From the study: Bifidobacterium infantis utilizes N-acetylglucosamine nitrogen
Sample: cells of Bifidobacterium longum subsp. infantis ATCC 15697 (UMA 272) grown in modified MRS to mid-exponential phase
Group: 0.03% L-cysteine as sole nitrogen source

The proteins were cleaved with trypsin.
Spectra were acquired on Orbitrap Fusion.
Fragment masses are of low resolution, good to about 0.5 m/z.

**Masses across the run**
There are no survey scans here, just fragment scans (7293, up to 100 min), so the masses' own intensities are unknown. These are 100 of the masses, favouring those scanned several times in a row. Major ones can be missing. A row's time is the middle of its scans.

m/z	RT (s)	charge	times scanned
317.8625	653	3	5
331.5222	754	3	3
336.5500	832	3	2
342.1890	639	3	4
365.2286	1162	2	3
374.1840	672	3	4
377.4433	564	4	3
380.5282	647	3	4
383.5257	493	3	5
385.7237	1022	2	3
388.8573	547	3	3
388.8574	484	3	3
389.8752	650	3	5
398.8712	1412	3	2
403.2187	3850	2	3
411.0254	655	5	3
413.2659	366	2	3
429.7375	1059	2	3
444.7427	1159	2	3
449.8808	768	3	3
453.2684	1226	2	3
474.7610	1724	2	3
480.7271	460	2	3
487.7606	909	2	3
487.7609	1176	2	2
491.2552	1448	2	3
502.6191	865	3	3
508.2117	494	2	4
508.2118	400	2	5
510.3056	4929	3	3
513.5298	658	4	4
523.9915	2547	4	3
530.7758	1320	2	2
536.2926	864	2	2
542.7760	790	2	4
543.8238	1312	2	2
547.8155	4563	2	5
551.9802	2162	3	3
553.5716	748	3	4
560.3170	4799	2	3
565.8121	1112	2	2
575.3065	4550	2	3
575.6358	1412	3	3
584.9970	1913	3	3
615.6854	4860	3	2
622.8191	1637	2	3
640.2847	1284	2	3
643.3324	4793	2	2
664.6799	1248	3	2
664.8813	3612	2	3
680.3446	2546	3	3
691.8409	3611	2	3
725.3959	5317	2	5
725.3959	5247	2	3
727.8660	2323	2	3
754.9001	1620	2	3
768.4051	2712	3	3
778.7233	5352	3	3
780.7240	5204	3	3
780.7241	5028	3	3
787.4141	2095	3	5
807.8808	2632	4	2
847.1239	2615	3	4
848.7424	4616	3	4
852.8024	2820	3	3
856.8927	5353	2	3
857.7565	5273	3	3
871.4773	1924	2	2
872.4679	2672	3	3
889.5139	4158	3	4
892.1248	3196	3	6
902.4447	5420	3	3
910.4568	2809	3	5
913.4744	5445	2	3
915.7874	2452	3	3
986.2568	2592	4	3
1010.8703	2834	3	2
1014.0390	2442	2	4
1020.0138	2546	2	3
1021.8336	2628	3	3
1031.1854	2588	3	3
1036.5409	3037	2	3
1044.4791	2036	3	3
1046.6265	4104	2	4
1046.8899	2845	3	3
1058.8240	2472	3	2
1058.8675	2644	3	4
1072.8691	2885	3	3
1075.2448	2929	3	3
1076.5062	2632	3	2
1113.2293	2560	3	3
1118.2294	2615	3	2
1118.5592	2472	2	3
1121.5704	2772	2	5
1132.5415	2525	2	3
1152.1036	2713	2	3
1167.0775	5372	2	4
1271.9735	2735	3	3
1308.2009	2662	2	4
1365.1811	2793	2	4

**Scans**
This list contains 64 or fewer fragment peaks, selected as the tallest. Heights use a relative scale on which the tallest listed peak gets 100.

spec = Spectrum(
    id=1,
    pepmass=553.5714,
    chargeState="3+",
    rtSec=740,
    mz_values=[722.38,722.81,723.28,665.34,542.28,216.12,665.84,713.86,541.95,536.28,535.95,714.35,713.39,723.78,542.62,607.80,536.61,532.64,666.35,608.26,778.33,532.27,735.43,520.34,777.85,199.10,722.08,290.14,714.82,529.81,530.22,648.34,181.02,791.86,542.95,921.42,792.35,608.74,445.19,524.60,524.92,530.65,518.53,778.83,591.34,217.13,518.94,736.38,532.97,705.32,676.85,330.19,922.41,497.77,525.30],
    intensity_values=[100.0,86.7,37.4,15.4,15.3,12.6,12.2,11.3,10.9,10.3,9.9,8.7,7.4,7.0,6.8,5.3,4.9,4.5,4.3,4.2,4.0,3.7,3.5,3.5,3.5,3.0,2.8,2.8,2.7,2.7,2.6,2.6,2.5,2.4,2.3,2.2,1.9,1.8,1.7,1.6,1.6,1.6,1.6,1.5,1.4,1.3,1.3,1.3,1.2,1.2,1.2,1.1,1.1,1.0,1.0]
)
Fragment annotation:
mz,ion
722.38,y14++
665.34,y13++
216.12,b2
713.39,y14-H2O++
607.80,y12++
735.43,y7
520.34,y4
199.10,b2-NH3
290.14,y2
529.81,y10++
648.34,y6
921.42,y9
736.38,y7 isotope
922.41,y9 isotope
Plausible peptides:
#1 SQNN[Deamidated]GVHGESGATEDR (probable, 95%)
From: Extracellular solute-binding protein, family 5 (Blon_2012, B7GUD3)

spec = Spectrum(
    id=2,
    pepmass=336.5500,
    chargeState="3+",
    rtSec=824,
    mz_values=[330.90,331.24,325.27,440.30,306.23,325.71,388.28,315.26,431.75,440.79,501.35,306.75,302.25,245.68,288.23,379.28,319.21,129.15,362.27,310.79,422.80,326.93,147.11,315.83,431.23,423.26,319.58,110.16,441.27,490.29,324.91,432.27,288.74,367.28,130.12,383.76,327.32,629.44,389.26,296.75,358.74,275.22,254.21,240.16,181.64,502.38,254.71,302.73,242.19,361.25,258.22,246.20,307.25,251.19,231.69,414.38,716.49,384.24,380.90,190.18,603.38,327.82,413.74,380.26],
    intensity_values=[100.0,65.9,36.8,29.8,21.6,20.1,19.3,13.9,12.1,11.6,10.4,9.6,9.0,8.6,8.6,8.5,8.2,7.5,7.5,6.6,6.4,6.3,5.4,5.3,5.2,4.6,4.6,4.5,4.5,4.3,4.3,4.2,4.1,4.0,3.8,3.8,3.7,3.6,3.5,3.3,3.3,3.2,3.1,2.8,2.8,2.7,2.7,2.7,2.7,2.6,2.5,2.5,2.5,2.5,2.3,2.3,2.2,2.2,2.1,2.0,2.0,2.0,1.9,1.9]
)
Fragment annotation:
mz,ion
330.90,prec-H2O+++
440.30,y7++
388.28,y3
315.26,y5++
431.75,b7++ or y7-NH3++
501.35,y4
379.28,b3
147.11,y1
110.16,imm(H)
383.76,y6++
629.44,y5
389.26,y3 isotope
275.22,y2
502.38,y4 isotope
242.19,b2
361.25,b3-H2O
380.26,b3 isotope
Plausible peptides:
#1 KLHQLLQK (confident, 99%)
From: Large ribosomal subunit protein bL35 (rpmI, B7GQC3)

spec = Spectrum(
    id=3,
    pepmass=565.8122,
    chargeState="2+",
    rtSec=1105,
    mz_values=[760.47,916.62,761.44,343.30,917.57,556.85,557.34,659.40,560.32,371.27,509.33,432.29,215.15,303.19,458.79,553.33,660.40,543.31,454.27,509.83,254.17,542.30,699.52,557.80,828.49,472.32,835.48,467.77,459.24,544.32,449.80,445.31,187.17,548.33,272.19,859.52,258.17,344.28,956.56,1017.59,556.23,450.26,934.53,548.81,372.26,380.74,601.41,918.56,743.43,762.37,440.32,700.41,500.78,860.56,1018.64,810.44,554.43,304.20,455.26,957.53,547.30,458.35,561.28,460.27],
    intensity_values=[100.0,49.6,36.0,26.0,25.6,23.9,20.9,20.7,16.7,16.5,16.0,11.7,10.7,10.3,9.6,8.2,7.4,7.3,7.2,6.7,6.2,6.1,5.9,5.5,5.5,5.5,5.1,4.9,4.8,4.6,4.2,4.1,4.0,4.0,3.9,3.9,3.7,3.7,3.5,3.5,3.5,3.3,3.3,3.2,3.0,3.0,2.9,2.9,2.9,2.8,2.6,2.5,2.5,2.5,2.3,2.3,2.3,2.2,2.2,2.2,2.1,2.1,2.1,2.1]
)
Fragment annotation:
mz,ion
760.47,y6
916.62,y8
761.44,y6 isotope
343.30,a4
917.57,y8 isotope
556.85,prec-H2O++
659.40,y5
560.32,y4
371.27,b4
509.33,y9++
432.29,y3
215.15,b2
303.19,y2
458.79,y8++
553.33,b6-H2O
660.40,y5 isotope
454.27,b5-H2O
254.17,b3-H2O
542.30,y4-H2O
699.52,b7
828.49,b8
472.32,b5
187.17,a2
272.19,b3
859.52,y7
956.56,b9
1017.59,y9
372.26,b4 isotope
380.74,y6++
743.43,y6-NH3
700.41,b7 isotope
860.56,y7 isotope
1018.64,y9 isotope
810.44,b8-H2O
554.43,b6-H2O isotope
455.26,b5-H2O isotope
957.53,b9 isotope
561.28,y4 isotope
Plausible peptides:
#1 ITGVTVQEQR (confident, 99%)
From: Small ribosomal subunit protein bS18 (rpsR, Q8G758)

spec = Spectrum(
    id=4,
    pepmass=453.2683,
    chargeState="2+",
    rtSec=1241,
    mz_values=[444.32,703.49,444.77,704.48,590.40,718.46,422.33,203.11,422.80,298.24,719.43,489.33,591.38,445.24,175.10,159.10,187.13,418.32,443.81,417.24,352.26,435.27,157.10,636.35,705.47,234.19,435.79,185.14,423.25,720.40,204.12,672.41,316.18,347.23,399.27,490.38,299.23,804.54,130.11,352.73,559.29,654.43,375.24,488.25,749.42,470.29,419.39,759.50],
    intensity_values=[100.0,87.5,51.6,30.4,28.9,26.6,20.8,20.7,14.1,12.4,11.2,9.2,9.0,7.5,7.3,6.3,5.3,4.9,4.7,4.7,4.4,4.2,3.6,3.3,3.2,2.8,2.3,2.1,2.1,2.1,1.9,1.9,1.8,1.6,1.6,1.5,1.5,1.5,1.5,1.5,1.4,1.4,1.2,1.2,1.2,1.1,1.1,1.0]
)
Fragment annotation:
mz,ion
444.32,prec-H2O++
703.49,y7
704.48,y7 isotope
590.40,y6
203.11,b2
298.24,b3-H2O
489.33,y5
591.38,y6 isotope
175.10,a2
418.32,y4
417.24,b4
352.26,y7++
234.19,y2
185.14,b2-H2O
672.41,b7
347.23,y3
490.38,y5 isotope
419.39,y4 isotope
759.50,b8
Plausible peptides:
#1 TTLTAAISK (confident, 99%)
From: Elongation factor Tu (tuf, B7GU46)

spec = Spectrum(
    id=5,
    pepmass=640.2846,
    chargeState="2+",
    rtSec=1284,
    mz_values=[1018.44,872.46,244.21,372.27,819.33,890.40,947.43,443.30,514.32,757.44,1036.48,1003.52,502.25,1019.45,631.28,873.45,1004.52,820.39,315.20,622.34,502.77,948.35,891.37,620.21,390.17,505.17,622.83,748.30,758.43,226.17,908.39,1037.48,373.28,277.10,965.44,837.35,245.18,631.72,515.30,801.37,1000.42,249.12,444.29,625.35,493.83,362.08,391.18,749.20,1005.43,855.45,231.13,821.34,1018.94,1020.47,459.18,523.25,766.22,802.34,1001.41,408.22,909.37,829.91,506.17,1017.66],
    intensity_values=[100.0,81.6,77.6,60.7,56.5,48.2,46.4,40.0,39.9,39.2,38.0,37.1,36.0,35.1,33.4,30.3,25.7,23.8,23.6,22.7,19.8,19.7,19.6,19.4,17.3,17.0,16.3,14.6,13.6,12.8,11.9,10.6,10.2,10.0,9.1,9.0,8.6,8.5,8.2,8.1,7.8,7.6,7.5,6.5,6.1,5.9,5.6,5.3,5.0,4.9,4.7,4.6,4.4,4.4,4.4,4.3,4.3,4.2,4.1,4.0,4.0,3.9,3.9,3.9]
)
Fragment annotation:
mz,ion
1018.44,b10-H2O
872.46,y9
244.21,y2
372.27,y4
819.33,b7-H2O
890.40,b8-H2O
947.43,b9-H2O
443.30,y5
514.32,y6
757.44,y8
1036.48,b10
1003.52,y10
502.25,y10++
631.28,prec-H2O++
873.45,y9 isotope
1004.52,y10 isotope
820.39,b7-H2O isotope
315.20,y3
620.21,b5-H2O
390.17,b3-H2O
505.17,b4-H2O
748.30,b6-H2O
758.43,y8 isotope
226.17,y2-H2O
908.39,b8
1037.48,b10 isotope
373.28,y4 isotope
277.10,b2
965.44,b9
837.35,b7
515.30,y6 isotope
249.12,a2
444.29,y5 isotope
625.35,y7-NH3
855.45,y9-NH3
523.25,b4
766.22,b6
408.22,b3
909.37,b8 isotope
Plausible peptides:
#1 EFMDDQAAGAPK (confident, 99%)
From: Ketol-acid reductoisomerase (NADP(+)) 2 (ilvC2, Q8G6V1)

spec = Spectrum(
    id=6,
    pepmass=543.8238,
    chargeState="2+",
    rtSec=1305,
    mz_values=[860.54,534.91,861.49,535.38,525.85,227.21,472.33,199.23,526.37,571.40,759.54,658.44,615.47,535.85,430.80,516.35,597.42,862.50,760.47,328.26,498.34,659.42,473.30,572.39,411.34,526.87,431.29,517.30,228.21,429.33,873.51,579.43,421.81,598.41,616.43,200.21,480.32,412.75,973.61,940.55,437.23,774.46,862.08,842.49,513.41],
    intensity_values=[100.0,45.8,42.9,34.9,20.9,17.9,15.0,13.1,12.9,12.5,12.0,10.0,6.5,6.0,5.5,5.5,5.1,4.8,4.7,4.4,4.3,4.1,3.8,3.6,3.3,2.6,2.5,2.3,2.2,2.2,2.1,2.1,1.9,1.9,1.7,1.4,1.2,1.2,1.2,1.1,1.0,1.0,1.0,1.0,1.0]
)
Fragment annotation:
mz,ion
860.54,y8
534.91,prec-H2O++
861.49,y8 isotope
227.21,b2
472.33,y4
199.23,a2
571.40,y5
759.54,y7
658.44,y6
615.47,b6
430.80,y8++
516.35,b5
597.42,b6-H2O
760.47,y7 isotope
328.26,b3
498.34,b5-H2O
659.42,y6 isotope
473.30,y4 isotope
572.39,y5 isotope
411.34,b4-H2O
517.30,b5 isotope
429.33,b4
616.43,b6 isotope
940.55,b9
842.49,y8-H2O
Plausible peptides:
#1 IITTSVPVEK (confident, 99%)
From: Polyribonucleotide nucleotidyltransferase (pnp, B7GNH2)

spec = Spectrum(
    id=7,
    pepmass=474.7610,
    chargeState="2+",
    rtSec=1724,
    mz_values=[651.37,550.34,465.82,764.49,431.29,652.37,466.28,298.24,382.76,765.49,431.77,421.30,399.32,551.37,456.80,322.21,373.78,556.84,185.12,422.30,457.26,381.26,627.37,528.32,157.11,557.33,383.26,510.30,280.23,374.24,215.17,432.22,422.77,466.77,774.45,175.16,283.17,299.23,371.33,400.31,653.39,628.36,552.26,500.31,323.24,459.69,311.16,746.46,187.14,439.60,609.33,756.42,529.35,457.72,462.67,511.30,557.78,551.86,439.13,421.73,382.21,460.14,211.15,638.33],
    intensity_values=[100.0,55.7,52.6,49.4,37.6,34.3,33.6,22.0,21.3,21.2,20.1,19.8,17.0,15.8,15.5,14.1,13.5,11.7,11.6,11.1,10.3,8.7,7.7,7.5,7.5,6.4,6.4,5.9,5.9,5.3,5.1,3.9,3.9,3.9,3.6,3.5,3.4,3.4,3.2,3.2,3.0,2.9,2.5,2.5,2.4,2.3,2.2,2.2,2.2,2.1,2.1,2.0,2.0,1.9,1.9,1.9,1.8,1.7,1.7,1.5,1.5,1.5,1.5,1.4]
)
Fragment annotation:
mz,ion
651.37,y5
550.34,y4
465.82,prec-H2O++
764.49,y6
431.29,y7++
652.37,y5 isotope
298.24,b3
382.76,y6++
765.49,y6 isotope
421.30,y3
399.32,b4
551.37,y4 isotope
322.21,y2
373.78,y6-H2O++
185.12,b2
381.26,b4-H2O
627.37,b6
528.32,b5
510.30,b5-H2O
280.23,b3-H2O
774.45,b7
175.16,y1
400.31,b4 isotope
628.36,b6 isotope
500.31,a5
609.33,b6-H2O
756.42,b7-H2O
529.35,b5 isotope
511.30,b5-H2O isotope
382.21,b4-H2O isotope
Plausible peptides:
#1 SPLTEVFR (confident, 99%)
From: Putative proline/betaine transporter (Blon_0130, B7GT36)

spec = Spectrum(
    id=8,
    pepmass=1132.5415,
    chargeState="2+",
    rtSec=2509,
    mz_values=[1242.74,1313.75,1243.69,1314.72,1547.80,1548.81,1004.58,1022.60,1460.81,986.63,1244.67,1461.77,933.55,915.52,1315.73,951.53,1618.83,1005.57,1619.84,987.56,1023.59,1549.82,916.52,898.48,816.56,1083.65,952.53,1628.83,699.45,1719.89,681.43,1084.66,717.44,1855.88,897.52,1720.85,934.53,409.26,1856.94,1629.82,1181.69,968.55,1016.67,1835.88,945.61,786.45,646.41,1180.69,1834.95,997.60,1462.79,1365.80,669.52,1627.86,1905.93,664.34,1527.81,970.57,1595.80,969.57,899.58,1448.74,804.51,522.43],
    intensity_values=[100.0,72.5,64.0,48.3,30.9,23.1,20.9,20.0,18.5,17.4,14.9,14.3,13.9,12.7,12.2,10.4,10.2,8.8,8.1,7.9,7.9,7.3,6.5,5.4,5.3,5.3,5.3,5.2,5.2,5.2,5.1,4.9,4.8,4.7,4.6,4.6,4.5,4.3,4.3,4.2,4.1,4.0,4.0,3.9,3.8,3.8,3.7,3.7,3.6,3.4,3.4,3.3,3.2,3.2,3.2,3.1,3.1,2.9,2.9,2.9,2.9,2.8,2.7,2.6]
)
Fragment annotation:
mz,ion
1242.74,y10
1313.75,y11
1243.69,y10 isotope
1314.72,y11 isotope
1547.80,y13
1548.81,y13 isotope
1004.58,b11-H2O
1022.60,b11
1460.81,y12
1461.77,y12 isotope
933.55,b10-H2O
951.53,b10
1618.83,y14
1005.57,b11-H2O isotope
1619.84,y14 isotope
1023.59,b11 isotope
816.56,y6
952.53,b10 isotope
699.45,b8-H2O
1719.89,y15
717.44,b8
1855.88,b18
1720.85,y15 isotope
409.26,y3
1856.94,b18 isotope
1016.67,y8
1835.88,y16 isotope
945.61,y7
786.45,b9-H2O
646.41,b7
1834.95,y16
669.52,y5
1905.93,y17
1595.80,b16
1448.74,b15
804.51,b9
522.43,y4
Plausible peptides:
#1 STGIADTASFAPEAEFFIFDK (confident, 99%)
From: Glutamine synthetase (Blon_1893, B7GTQ8)

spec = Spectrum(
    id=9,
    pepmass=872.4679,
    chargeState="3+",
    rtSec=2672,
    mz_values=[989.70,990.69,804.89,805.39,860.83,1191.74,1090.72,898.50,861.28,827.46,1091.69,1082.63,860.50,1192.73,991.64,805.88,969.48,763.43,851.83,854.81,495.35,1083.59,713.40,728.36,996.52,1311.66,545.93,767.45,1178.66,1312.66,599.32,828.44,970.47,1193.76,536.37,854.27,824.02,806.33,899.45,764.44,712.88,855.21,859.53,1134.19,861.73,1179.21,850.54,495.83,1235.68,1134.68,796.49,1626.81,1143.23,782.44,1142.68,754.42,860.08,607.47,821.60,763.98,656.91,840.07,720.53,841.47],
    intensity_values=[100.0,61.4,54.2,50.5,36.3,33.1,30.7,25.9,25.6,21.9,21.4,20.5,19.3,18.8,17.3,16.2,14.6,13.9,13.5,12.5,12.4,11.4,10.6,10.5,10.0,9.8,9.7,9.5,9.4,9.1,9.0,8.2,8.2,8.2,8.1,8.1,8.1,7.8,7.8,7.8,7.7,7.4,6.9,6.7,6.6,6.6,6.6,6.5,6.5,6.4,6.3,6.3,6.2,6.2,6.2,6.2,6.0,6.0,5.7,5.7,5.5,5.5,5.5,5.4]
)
Fragment annotation:
mz,ion
989.70,y9
990.69,y9 isotope
804.89,b17-H2O++
1191.74,y11
1090.72,y10
898.50,b10
827.46,b9
1091.69,y10 isotope
1082.63,b12
1192.73,y11 isotope
969.48,b11
763.43,b16++
495.35,y9++
1083.59,b12 isotope
728.36,b8
1311.66,b14
545.93,y10++
767.45,y14++
1312.66,b14 isotope
599.32,b7
828.44,b9 isotope
970.47,b11 isotope
536.37,y4
824.02,y15++
899.45,b10 isotope
712.88,b15++
859.53,y16++
850.54,y16-H2O++
1626.81,b17
1142.68,y22-H2O++
754.42,b16-H2O++
607.47,y5
821.60,y7
720.53,y6
Plausible peptides:
#1 GGQAGDIEVAAINDLTTPATLAYLLK (confident, 99%)
From: Glyceraldehyde-3-phosphate dehydrogenase, type I (Blon_0900, B7GQC0)

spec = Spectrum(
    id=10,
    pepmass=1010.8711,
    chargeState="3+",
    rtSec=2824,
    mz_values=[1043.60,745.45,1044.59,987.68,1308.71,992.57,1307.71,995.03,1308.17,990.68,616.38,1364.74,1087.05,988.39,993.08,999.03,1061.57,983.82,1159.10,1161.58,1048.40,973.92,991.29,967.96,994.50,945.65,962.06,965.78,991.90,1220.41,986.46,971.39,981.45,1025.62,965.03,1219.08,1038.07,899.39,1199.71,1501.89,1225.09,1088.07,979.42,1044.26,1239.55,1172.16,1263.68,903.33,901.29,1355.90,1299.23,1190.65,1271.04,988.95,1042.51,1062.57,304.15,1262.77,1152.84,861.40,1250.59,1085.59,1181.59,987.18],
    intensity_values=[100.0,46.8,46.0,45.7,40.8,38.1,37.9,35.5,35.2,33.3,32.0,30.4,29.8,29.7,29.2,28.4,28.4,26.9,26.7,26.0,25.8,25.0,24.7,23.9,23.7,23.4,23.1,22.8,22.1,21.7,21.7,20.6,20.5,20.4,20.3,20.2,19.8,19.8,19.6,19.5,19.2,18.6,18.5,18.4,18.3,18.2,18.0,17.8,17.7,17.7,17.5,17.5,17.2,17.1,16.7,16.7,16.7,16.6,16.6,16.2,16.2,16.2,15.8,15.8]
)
Fragment annotation:
mz,ion
1043.60,b11 or b21++
745.45,y6
1307.71,b26++
995.03,y18++
616.38,y5
1087.05,b22++
1161.58,y10
945.65,y8
1025.62,b11-H2O
1044.26,y19++
1239.55,b13
1042.51,y9-H2O
304.15,y2
1262.77,y11
Plausible peptides:
#1 GIAQTSLDTGVPVLFGVLTTDSIEQAIER (probable, 90%)
From: 6,7-dimethyl-8-ribityllumazine synthase (ribH, B7GN04)

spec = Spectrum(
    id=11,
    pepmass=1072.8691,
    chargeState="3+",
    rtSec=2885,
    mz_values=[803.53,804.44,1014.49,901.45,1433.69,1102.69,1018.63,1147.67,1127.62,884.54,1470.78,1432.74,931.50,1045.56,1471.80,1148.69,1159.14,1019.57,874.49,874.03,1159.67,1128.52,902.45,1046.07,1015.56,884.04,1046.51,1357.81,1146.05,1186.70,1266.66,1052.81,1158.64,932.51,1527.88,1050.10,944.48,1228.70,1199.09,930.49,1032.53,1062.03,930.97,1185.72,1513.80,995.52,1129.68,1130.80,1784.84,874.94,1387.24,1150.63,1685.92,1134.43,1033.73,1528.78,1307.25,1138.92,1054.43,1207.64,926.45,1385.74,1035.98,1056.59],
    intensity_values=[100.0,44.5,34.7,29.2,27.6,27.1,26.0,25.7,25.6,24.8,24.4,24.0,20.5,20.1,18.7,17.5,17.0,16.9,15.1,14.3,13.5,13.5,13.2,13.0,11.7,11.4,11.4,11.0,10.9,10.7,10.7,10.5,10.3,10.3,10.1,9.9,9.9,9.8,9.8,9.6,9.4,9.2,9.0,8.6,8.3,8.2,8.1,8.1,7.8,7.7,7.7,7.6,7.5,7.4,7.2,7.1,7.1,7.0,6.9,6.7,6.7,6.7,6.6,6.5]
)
Fragment annotation:
mz,ion
803.53,y7
804.44,y7 isotope
1014.49,b10
901.45,b9
1018.63,y9
1147.67,y10
1127.62,b11
1470.78,b14
1432.74,y13
931.50,y8
1045.56,y20++
1471.80,b14 isotope
1148.69,y10 isotope
1019.57,y9 isotope
874.03,y17++
1128.52,b11 isotope
902.45,b9 isotope
1015.56,b10 isotope
884.04,b18-H2O++
1357.81,b13 or y12-H2O
1158.64,y22++
932.51,y8 isotope
1527.88,b15
1228.70,b12
930.49,y18++
1513.80,y14-H2O
1784.84,b18
1685.92,b17
1528.78,b15 isotope
1207.64,b24++
Plausible peptides:
#1 AQASDDVDVIITEIGGTVGDIESQPFLEAAR (probable, 90%)
From: CTP synthase (pyrG, Q8G5X7)

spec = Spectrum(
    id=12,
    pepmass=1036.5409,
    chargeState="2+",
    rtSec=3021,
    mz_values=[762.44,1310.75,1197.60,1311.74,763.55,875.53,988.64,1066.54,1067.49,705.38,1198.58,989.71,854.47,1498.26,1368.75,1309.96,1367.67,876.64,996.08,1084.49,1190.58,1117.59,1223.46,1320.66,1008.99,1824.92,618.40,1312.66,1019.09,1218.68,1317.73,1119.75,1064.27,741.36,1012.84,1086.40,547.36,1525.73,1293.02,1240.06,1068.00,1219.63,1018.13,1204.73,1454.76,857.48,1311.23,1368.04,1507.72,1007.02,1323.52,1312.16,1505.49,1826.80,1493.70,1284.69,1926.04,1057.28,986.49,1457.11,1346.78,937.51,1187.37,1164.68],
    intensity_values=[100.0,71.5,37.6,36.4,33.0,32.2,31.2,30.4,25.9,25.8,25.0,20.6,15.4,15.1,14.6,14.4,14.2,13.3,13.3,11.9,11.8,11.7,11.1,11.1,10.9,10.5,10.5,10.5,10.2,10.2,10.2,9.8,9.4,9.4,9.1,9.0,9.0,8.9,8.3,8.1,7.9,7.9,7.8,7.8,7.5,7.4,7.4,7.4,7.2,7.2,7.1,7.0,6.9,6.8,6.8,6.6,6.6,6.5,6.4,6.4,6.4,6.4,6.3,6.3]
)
Fragment annotation:
mz,ion
762.44,y8
1310.75,b12
1197.60,b11
763.55,y8 isotope
875.53,y9
988.64,y10
1066.54,b10-H2O
705.38,y7
1198.58,b11 isotope
989.71,y10 isotope
854.47,b8
1367.67,b13
876.64,y9 isotope
1084.49,b10
1117.59,y11
1824.92,b18
618.40,y6
1218.68,y12
741.36,b7
547.36,y5
1525.73,b15
1219.63,y12 isotope
1454.76,b14
857.48,y9-H2O
1507.72,b15-H2O
1926.04,b19
937.51,b9-H2O
Plausible peptides:
#1 [Gln->pyro-Glu]-QASITQELTEIIGSADALTK (confident, 99%)
From: ATP synthase gamma chain (atpG, B7GTZ2)

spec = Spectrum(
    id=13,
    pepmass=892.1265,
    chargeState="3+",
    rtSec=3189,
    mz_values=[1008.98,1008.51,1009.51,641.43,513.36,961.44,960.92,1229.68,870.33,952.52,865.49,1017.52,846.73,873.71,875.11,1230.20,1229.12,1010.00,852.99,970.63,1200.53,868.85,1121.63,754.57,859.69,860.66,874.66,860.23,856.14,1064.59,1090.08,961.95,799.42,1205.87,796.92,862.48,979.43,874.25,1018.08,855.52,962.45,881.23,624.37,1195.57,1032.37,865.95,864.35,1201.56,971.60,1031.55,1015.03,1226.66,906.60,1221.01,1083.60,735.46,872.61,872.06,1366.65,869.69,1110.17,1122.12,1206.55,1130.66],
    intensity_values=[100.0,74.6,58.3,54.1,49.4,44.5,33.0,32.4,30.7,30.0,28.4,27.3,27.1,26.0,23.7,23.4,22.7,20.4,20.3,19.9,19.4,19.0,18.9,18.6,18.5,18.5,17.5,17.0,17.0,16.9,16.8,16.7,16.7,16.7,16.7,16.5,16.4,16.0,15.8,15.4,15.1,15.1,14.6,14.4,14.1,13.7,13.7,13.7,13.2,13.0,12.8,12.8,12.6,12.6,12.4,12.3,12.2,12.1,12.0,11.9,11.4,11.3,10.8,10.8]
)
Fragment annotation:
mz,ion
1008.51,b18-H2O++
641.43,y6
513.36,y5
961.44,b17++
1017.52,b18++ or y18++
1229.12,b22++
852.99,b15++
970.63,y9
1200.53,b11
754.57,y7
855.52,y8
624.37,y6-NH3
1201.56,b11 isotope
971.60,y9 isotope
1083.60,y10
Plausible peptides:
#1 DGDQPEFLQAVYEVLDTLQPVVAK (probable, 90%)
From: Glutamate dehydrogenase (Blon_0011, B7GSG9)

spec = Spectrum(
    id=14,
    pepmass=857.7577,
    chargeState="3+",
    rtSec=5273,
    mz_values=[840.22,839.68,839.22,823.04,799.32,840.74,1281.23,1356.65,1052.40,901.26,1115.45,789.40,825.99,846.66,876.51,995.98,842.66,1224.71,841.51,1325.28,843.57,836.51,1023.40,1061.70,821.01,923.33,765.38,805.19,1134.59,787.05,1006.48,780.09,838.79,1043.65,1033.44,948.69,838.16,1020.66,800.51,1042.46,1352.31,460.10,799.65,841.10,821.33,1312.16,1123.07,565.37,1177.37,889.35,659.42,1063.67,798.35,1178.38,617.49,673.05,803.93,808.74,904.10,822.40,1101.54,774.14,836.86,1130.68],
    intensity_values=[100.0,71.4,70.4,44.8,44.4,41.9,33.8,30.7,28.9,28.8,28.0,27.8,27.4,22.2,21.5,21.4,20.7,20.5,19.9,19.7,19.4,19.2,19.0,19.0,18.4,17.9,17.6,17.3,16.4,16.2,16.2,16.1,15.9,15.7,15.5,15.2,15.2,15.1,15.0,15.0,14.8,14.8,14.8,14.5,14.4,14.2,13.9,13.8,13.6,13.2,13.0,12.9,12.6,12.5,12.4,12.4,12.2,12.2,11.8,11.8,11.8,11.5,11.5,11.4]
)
Fragment annotation:
mz,ion
840.22,b15++
846.66,b8
1224.71,b11
1061.70,b10
1043.65,b10-H2O
1020.66,y8
617.49,y5
Plausible peptides:
#1 AITQAFDVNTYNNVQFQGLNWK (probable, 90%)
From: Extracellular solute-binding protein, family 5 (Blon_2419, B7GP78)

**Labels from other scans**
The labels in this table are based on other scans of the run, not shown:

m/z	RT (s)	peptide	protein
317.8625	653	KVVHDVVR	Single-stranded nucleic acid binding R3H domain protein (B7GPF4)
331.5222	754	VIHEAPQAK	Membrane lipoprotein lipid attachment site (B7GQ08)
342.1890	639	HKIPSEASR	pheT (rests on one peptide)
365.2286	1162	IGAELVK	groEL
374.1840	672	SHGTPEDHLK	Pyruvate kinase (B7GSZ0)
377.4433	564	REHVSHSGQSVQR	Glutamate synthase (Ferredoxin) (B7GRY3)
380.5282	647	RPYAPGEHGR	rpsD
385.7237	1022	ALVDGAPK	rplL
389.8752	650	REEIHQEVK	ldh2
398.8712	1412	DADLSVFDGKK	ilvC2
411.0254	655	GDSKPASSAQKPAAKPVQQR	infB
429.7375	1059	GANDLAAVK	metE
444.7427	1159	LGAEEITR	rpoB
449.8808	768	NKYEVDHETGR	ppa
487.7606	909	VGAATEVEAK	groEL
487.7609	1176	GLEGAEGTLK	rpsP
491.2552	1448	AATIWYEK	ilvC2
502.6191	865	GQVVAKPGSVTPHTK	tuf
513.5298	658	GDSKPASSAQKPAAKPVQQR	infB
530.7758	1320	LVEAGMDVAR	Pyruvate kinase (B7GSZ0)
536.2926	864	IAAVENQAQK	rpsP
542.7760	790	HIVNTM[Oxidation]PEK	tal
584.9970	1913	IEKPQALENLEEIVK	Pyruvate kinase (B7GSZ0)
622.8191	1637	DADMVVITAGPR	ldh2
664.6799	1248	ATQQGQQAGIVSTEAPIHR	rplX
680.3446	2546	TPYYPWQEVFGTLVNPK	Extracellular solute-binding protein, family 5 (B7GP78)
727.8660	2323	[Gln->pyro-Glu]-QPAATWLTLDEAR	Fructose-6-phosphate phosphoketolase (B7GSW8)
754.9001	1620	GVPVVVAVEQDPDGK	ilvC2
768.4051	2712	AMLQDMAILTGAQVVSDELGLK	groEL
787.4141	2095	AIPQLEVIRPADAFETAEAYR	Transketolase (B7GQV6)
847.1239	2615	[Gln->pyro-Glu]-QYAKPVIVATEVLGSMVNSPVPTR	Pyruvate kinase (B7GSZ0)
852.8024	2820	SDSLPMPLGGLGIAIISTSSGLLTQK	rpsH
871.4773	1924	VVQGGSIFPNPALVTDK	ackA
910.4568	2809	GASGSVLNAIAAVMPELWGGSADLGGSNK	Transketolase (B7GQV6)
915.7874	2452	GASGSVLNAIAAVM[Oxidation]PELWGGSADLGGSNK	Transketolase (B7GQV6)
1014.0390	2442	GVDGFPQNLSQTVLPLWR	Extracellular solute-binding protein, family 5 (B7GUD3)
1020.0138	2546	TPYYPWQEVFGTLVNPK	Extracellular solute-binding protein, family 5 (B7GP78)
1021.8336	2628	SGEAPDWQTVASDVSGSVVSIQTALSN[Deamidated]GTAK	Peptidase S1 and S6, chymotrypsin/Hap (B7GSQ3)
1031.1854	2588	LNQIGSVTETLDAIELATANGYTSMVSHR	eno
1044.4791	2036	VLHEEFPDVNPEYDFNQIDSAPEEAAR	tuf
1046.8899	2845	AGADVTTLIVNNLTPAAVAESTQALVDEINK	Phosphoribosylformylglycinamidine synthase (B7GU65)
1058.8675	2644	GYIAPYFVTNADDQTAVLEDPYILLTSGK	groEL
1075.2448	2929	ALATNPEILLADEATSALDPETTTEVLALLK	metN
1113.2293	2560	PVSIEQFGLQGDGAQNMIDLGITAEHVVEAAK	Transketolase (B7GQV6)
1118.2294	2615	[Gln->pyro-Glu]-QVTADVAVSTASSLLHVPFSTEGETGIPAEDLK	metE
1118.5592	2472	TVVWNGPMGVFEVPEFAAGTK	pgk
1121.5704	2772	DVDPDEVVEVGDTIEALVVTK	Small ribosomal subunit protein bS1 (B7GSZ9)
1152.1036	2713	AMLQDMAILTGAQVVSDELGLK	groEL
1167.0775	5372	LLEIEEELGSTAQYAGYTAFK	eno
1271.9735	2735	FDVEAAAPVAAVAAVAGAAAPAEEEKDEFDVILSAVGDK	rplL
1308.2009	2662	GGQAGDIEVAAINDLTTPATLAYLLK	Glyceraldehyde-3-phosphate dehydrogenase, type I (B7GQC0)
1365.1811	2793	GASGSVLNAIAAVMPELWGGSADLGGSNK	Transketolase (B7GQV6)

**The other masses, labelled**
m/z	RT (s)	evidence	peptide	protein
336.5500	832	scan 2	KLHQLLQK	rpmI
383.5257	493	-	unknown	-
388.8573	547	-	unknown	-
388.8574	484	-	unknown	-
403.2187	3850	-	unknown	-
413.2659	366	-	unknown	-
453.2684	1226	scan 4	TTLTAAISK	tuf
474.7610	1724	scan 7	SPLTEVFR	Putative proline/betaine transporter (B7GT36)
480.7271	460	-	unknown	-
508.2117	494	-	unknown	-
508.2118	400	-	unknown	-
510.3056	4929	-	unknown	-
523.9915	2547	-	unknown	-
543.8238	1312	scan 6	IITTSVPVEK	pnp
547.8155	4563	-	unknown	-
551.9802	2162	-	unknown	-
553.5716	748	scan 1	SQNN[Deamidated]GVHGESGATEDR	Extracellular solute-binding protein, family 5 (B7GUD3)
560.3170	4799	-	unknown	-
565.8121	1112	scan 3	ITGVTVQEQR	rpsR
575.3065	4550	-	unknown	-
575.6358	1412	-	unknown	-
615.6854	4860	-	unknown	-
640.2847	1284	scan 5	EFMDDQAAGAPK	ilvC2
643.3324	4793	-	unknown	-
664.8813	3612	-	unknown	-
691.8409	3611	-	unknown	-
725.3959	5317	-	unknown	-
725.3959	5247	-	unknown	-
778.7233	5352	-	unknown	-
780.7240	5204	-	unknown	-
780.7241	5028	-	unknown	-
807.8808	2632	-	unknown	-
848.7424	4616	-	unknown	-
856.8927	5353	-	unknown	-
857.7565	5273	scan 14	AITQAFDVNTYNNVQFQGLNWK	Extracellular solute-binding protein, family 5 (B7GP78)
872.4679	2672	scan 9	GGQAGDIEVAAINDLTTPATLAYLLK	Glyceraldehyde-3-phosphate dehydrogenase, type I (B7GQC0)
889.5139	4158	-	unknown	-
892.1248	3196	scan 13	DGDQPEFLQAVYEVLDTLQPVVAK	Glutamate dehydrogenase (B7GSG9)
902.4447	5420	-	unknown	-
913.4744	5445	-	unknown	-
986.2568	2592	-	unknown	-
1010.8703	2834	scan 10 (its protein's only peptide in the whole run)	GIAQTSLDTGVPVLFGVLTTDSIEQAIER	ribH (rests on one peptide)
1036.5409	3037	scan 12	[Gln->pyro-Glu]-QASITQELTEIIGSADALTK	atpG
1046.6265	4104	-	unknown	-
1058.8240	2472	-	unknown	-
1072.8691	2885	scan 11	AQASDDVDVIITEIGGTVGDIESQPFLEAAR	pyrG
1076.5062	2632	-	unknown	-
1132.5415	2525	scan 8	STGIADTASFAPEAEFFIFDK	Glutamine synthetase (B7GTQ8)

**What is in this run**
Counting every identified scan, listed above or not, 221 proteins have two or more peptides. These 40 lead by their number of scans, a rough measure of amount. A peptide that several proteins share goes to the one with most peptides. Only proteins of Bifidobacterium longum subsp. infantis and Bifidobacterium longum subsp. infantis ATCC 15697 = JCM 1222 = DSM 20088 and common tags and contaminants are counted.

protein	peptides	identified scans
Chaperonin GroEL (groEL, B7GPR8)	30	578
Transketolase (Blon_1096, B7GQV6)	26	451
Elongation factor Tu (tuf, B7GU46)	14	348
L-lactate dehydrogenase 2 (ldh2, P0CW93)	17	289
Enolase (eno, B7GTK2)	16	288
Ketol-acid reductoisomerase (NADP(+)) 2 (ilvC2, Q8G6V1)	18	206
Large ribosomal subunit protein bL12 (rplL, B7GNG8)	5	194
Large ribosomal subunit protein uL10 (rplJ, B7GNG9)	9	154
Phosphoglycerate kinase (pgk, B7GQU7)	17	151
Large ribosomal subunit protein uL15 (rplO, B7GNC1)	5	131
Large ribosomal subunit protein uL23 (rplW, B7GND8)	4	106
Fructose-6-phosphate phosphoketolase (Blon_1722, B7GSW8)	37	103
Large ribosomal subunit protein uL5 (rplE, B7GNC8)	11	86
Pyruvate kinase (Blon_1745, B7GSZ0)	23	56
Large ribosomal subunit protein uL3 (rplC, B7GNE0)	7	55
Transaldolase (tal, B7GQV5)	23	49
Elongation factor G (fusA, Q8G5B6)	30	46
Extracellular solute-binding protein, family 5 (Blon_0922, B7GQE2)	24	46
Extracellular solute-binding protein, family 5 (Blon_2012, B7GUD3)	26	44
Small ribosomal subunit protein bS1 (Blon_1754, B7GSZ9)	19	40
Glutamine synthetase (Blon_1893, B7GTQ8)	20	39
Glyceraldehyde-3-phosphate dehydrogenase, type I (Blon_0900, B7GQC0)	14	37
Extracellular solute-binding protein, family 5 (Blon_2419, B7GP78)	19	35
DNA-binding protein HB1 (hup, P17615)	4	31
5-methyltetrahydropteroyltriglutamate--homocysteine methyltransferase (metE, B7GRV8)	25	30
Large ribosomal subunit protein uL2 (rplB, B7GND7)	11	29
Allergen V5/Tpx-1 family protein (Blon_1259, B7GRB7)	21	28
Glutamate dehydrogenase (Blon_0011, B7GSG9)	21	28
Polyribonucleotide nucleotidyltransferase (pnp, B7GNH2)	21	26
DNA-directed RNA polymerase subunit beta' (rpoC, Q8G515)	21	25
Small ribosomal subunit protein uS2 (rpsB, B7GQR8)	17	25
ATP synthase subunit beta (atpD, B7GTZ3)	17	24
DNA-directed RNA polymerase subunit beta (rpoB, B7GUG7)	18	23
Formate acetyltransferase (Blon_1715, B7GSW1)	19	22
Phosphoglucomutase, alpha-D-glucose phosphate-specific (Blon_2184, B7GN89)	18	20
Large ribosomal subunit protein uL1 (rplA, B7GNJ5)	14	20
Glucose-6-phosphate isomerase (pgi, Q8G7I6)	14	20
2,3-bisphosphoglycerate-dependent phosphoglycerate mutase (gpmA, B7GUR7)	13	20
ATP synthase subunit alpha (atpA, B7GTZ1)	13	19
Lactaldehyde reductase (Blon_0540, B7GP41)	12	19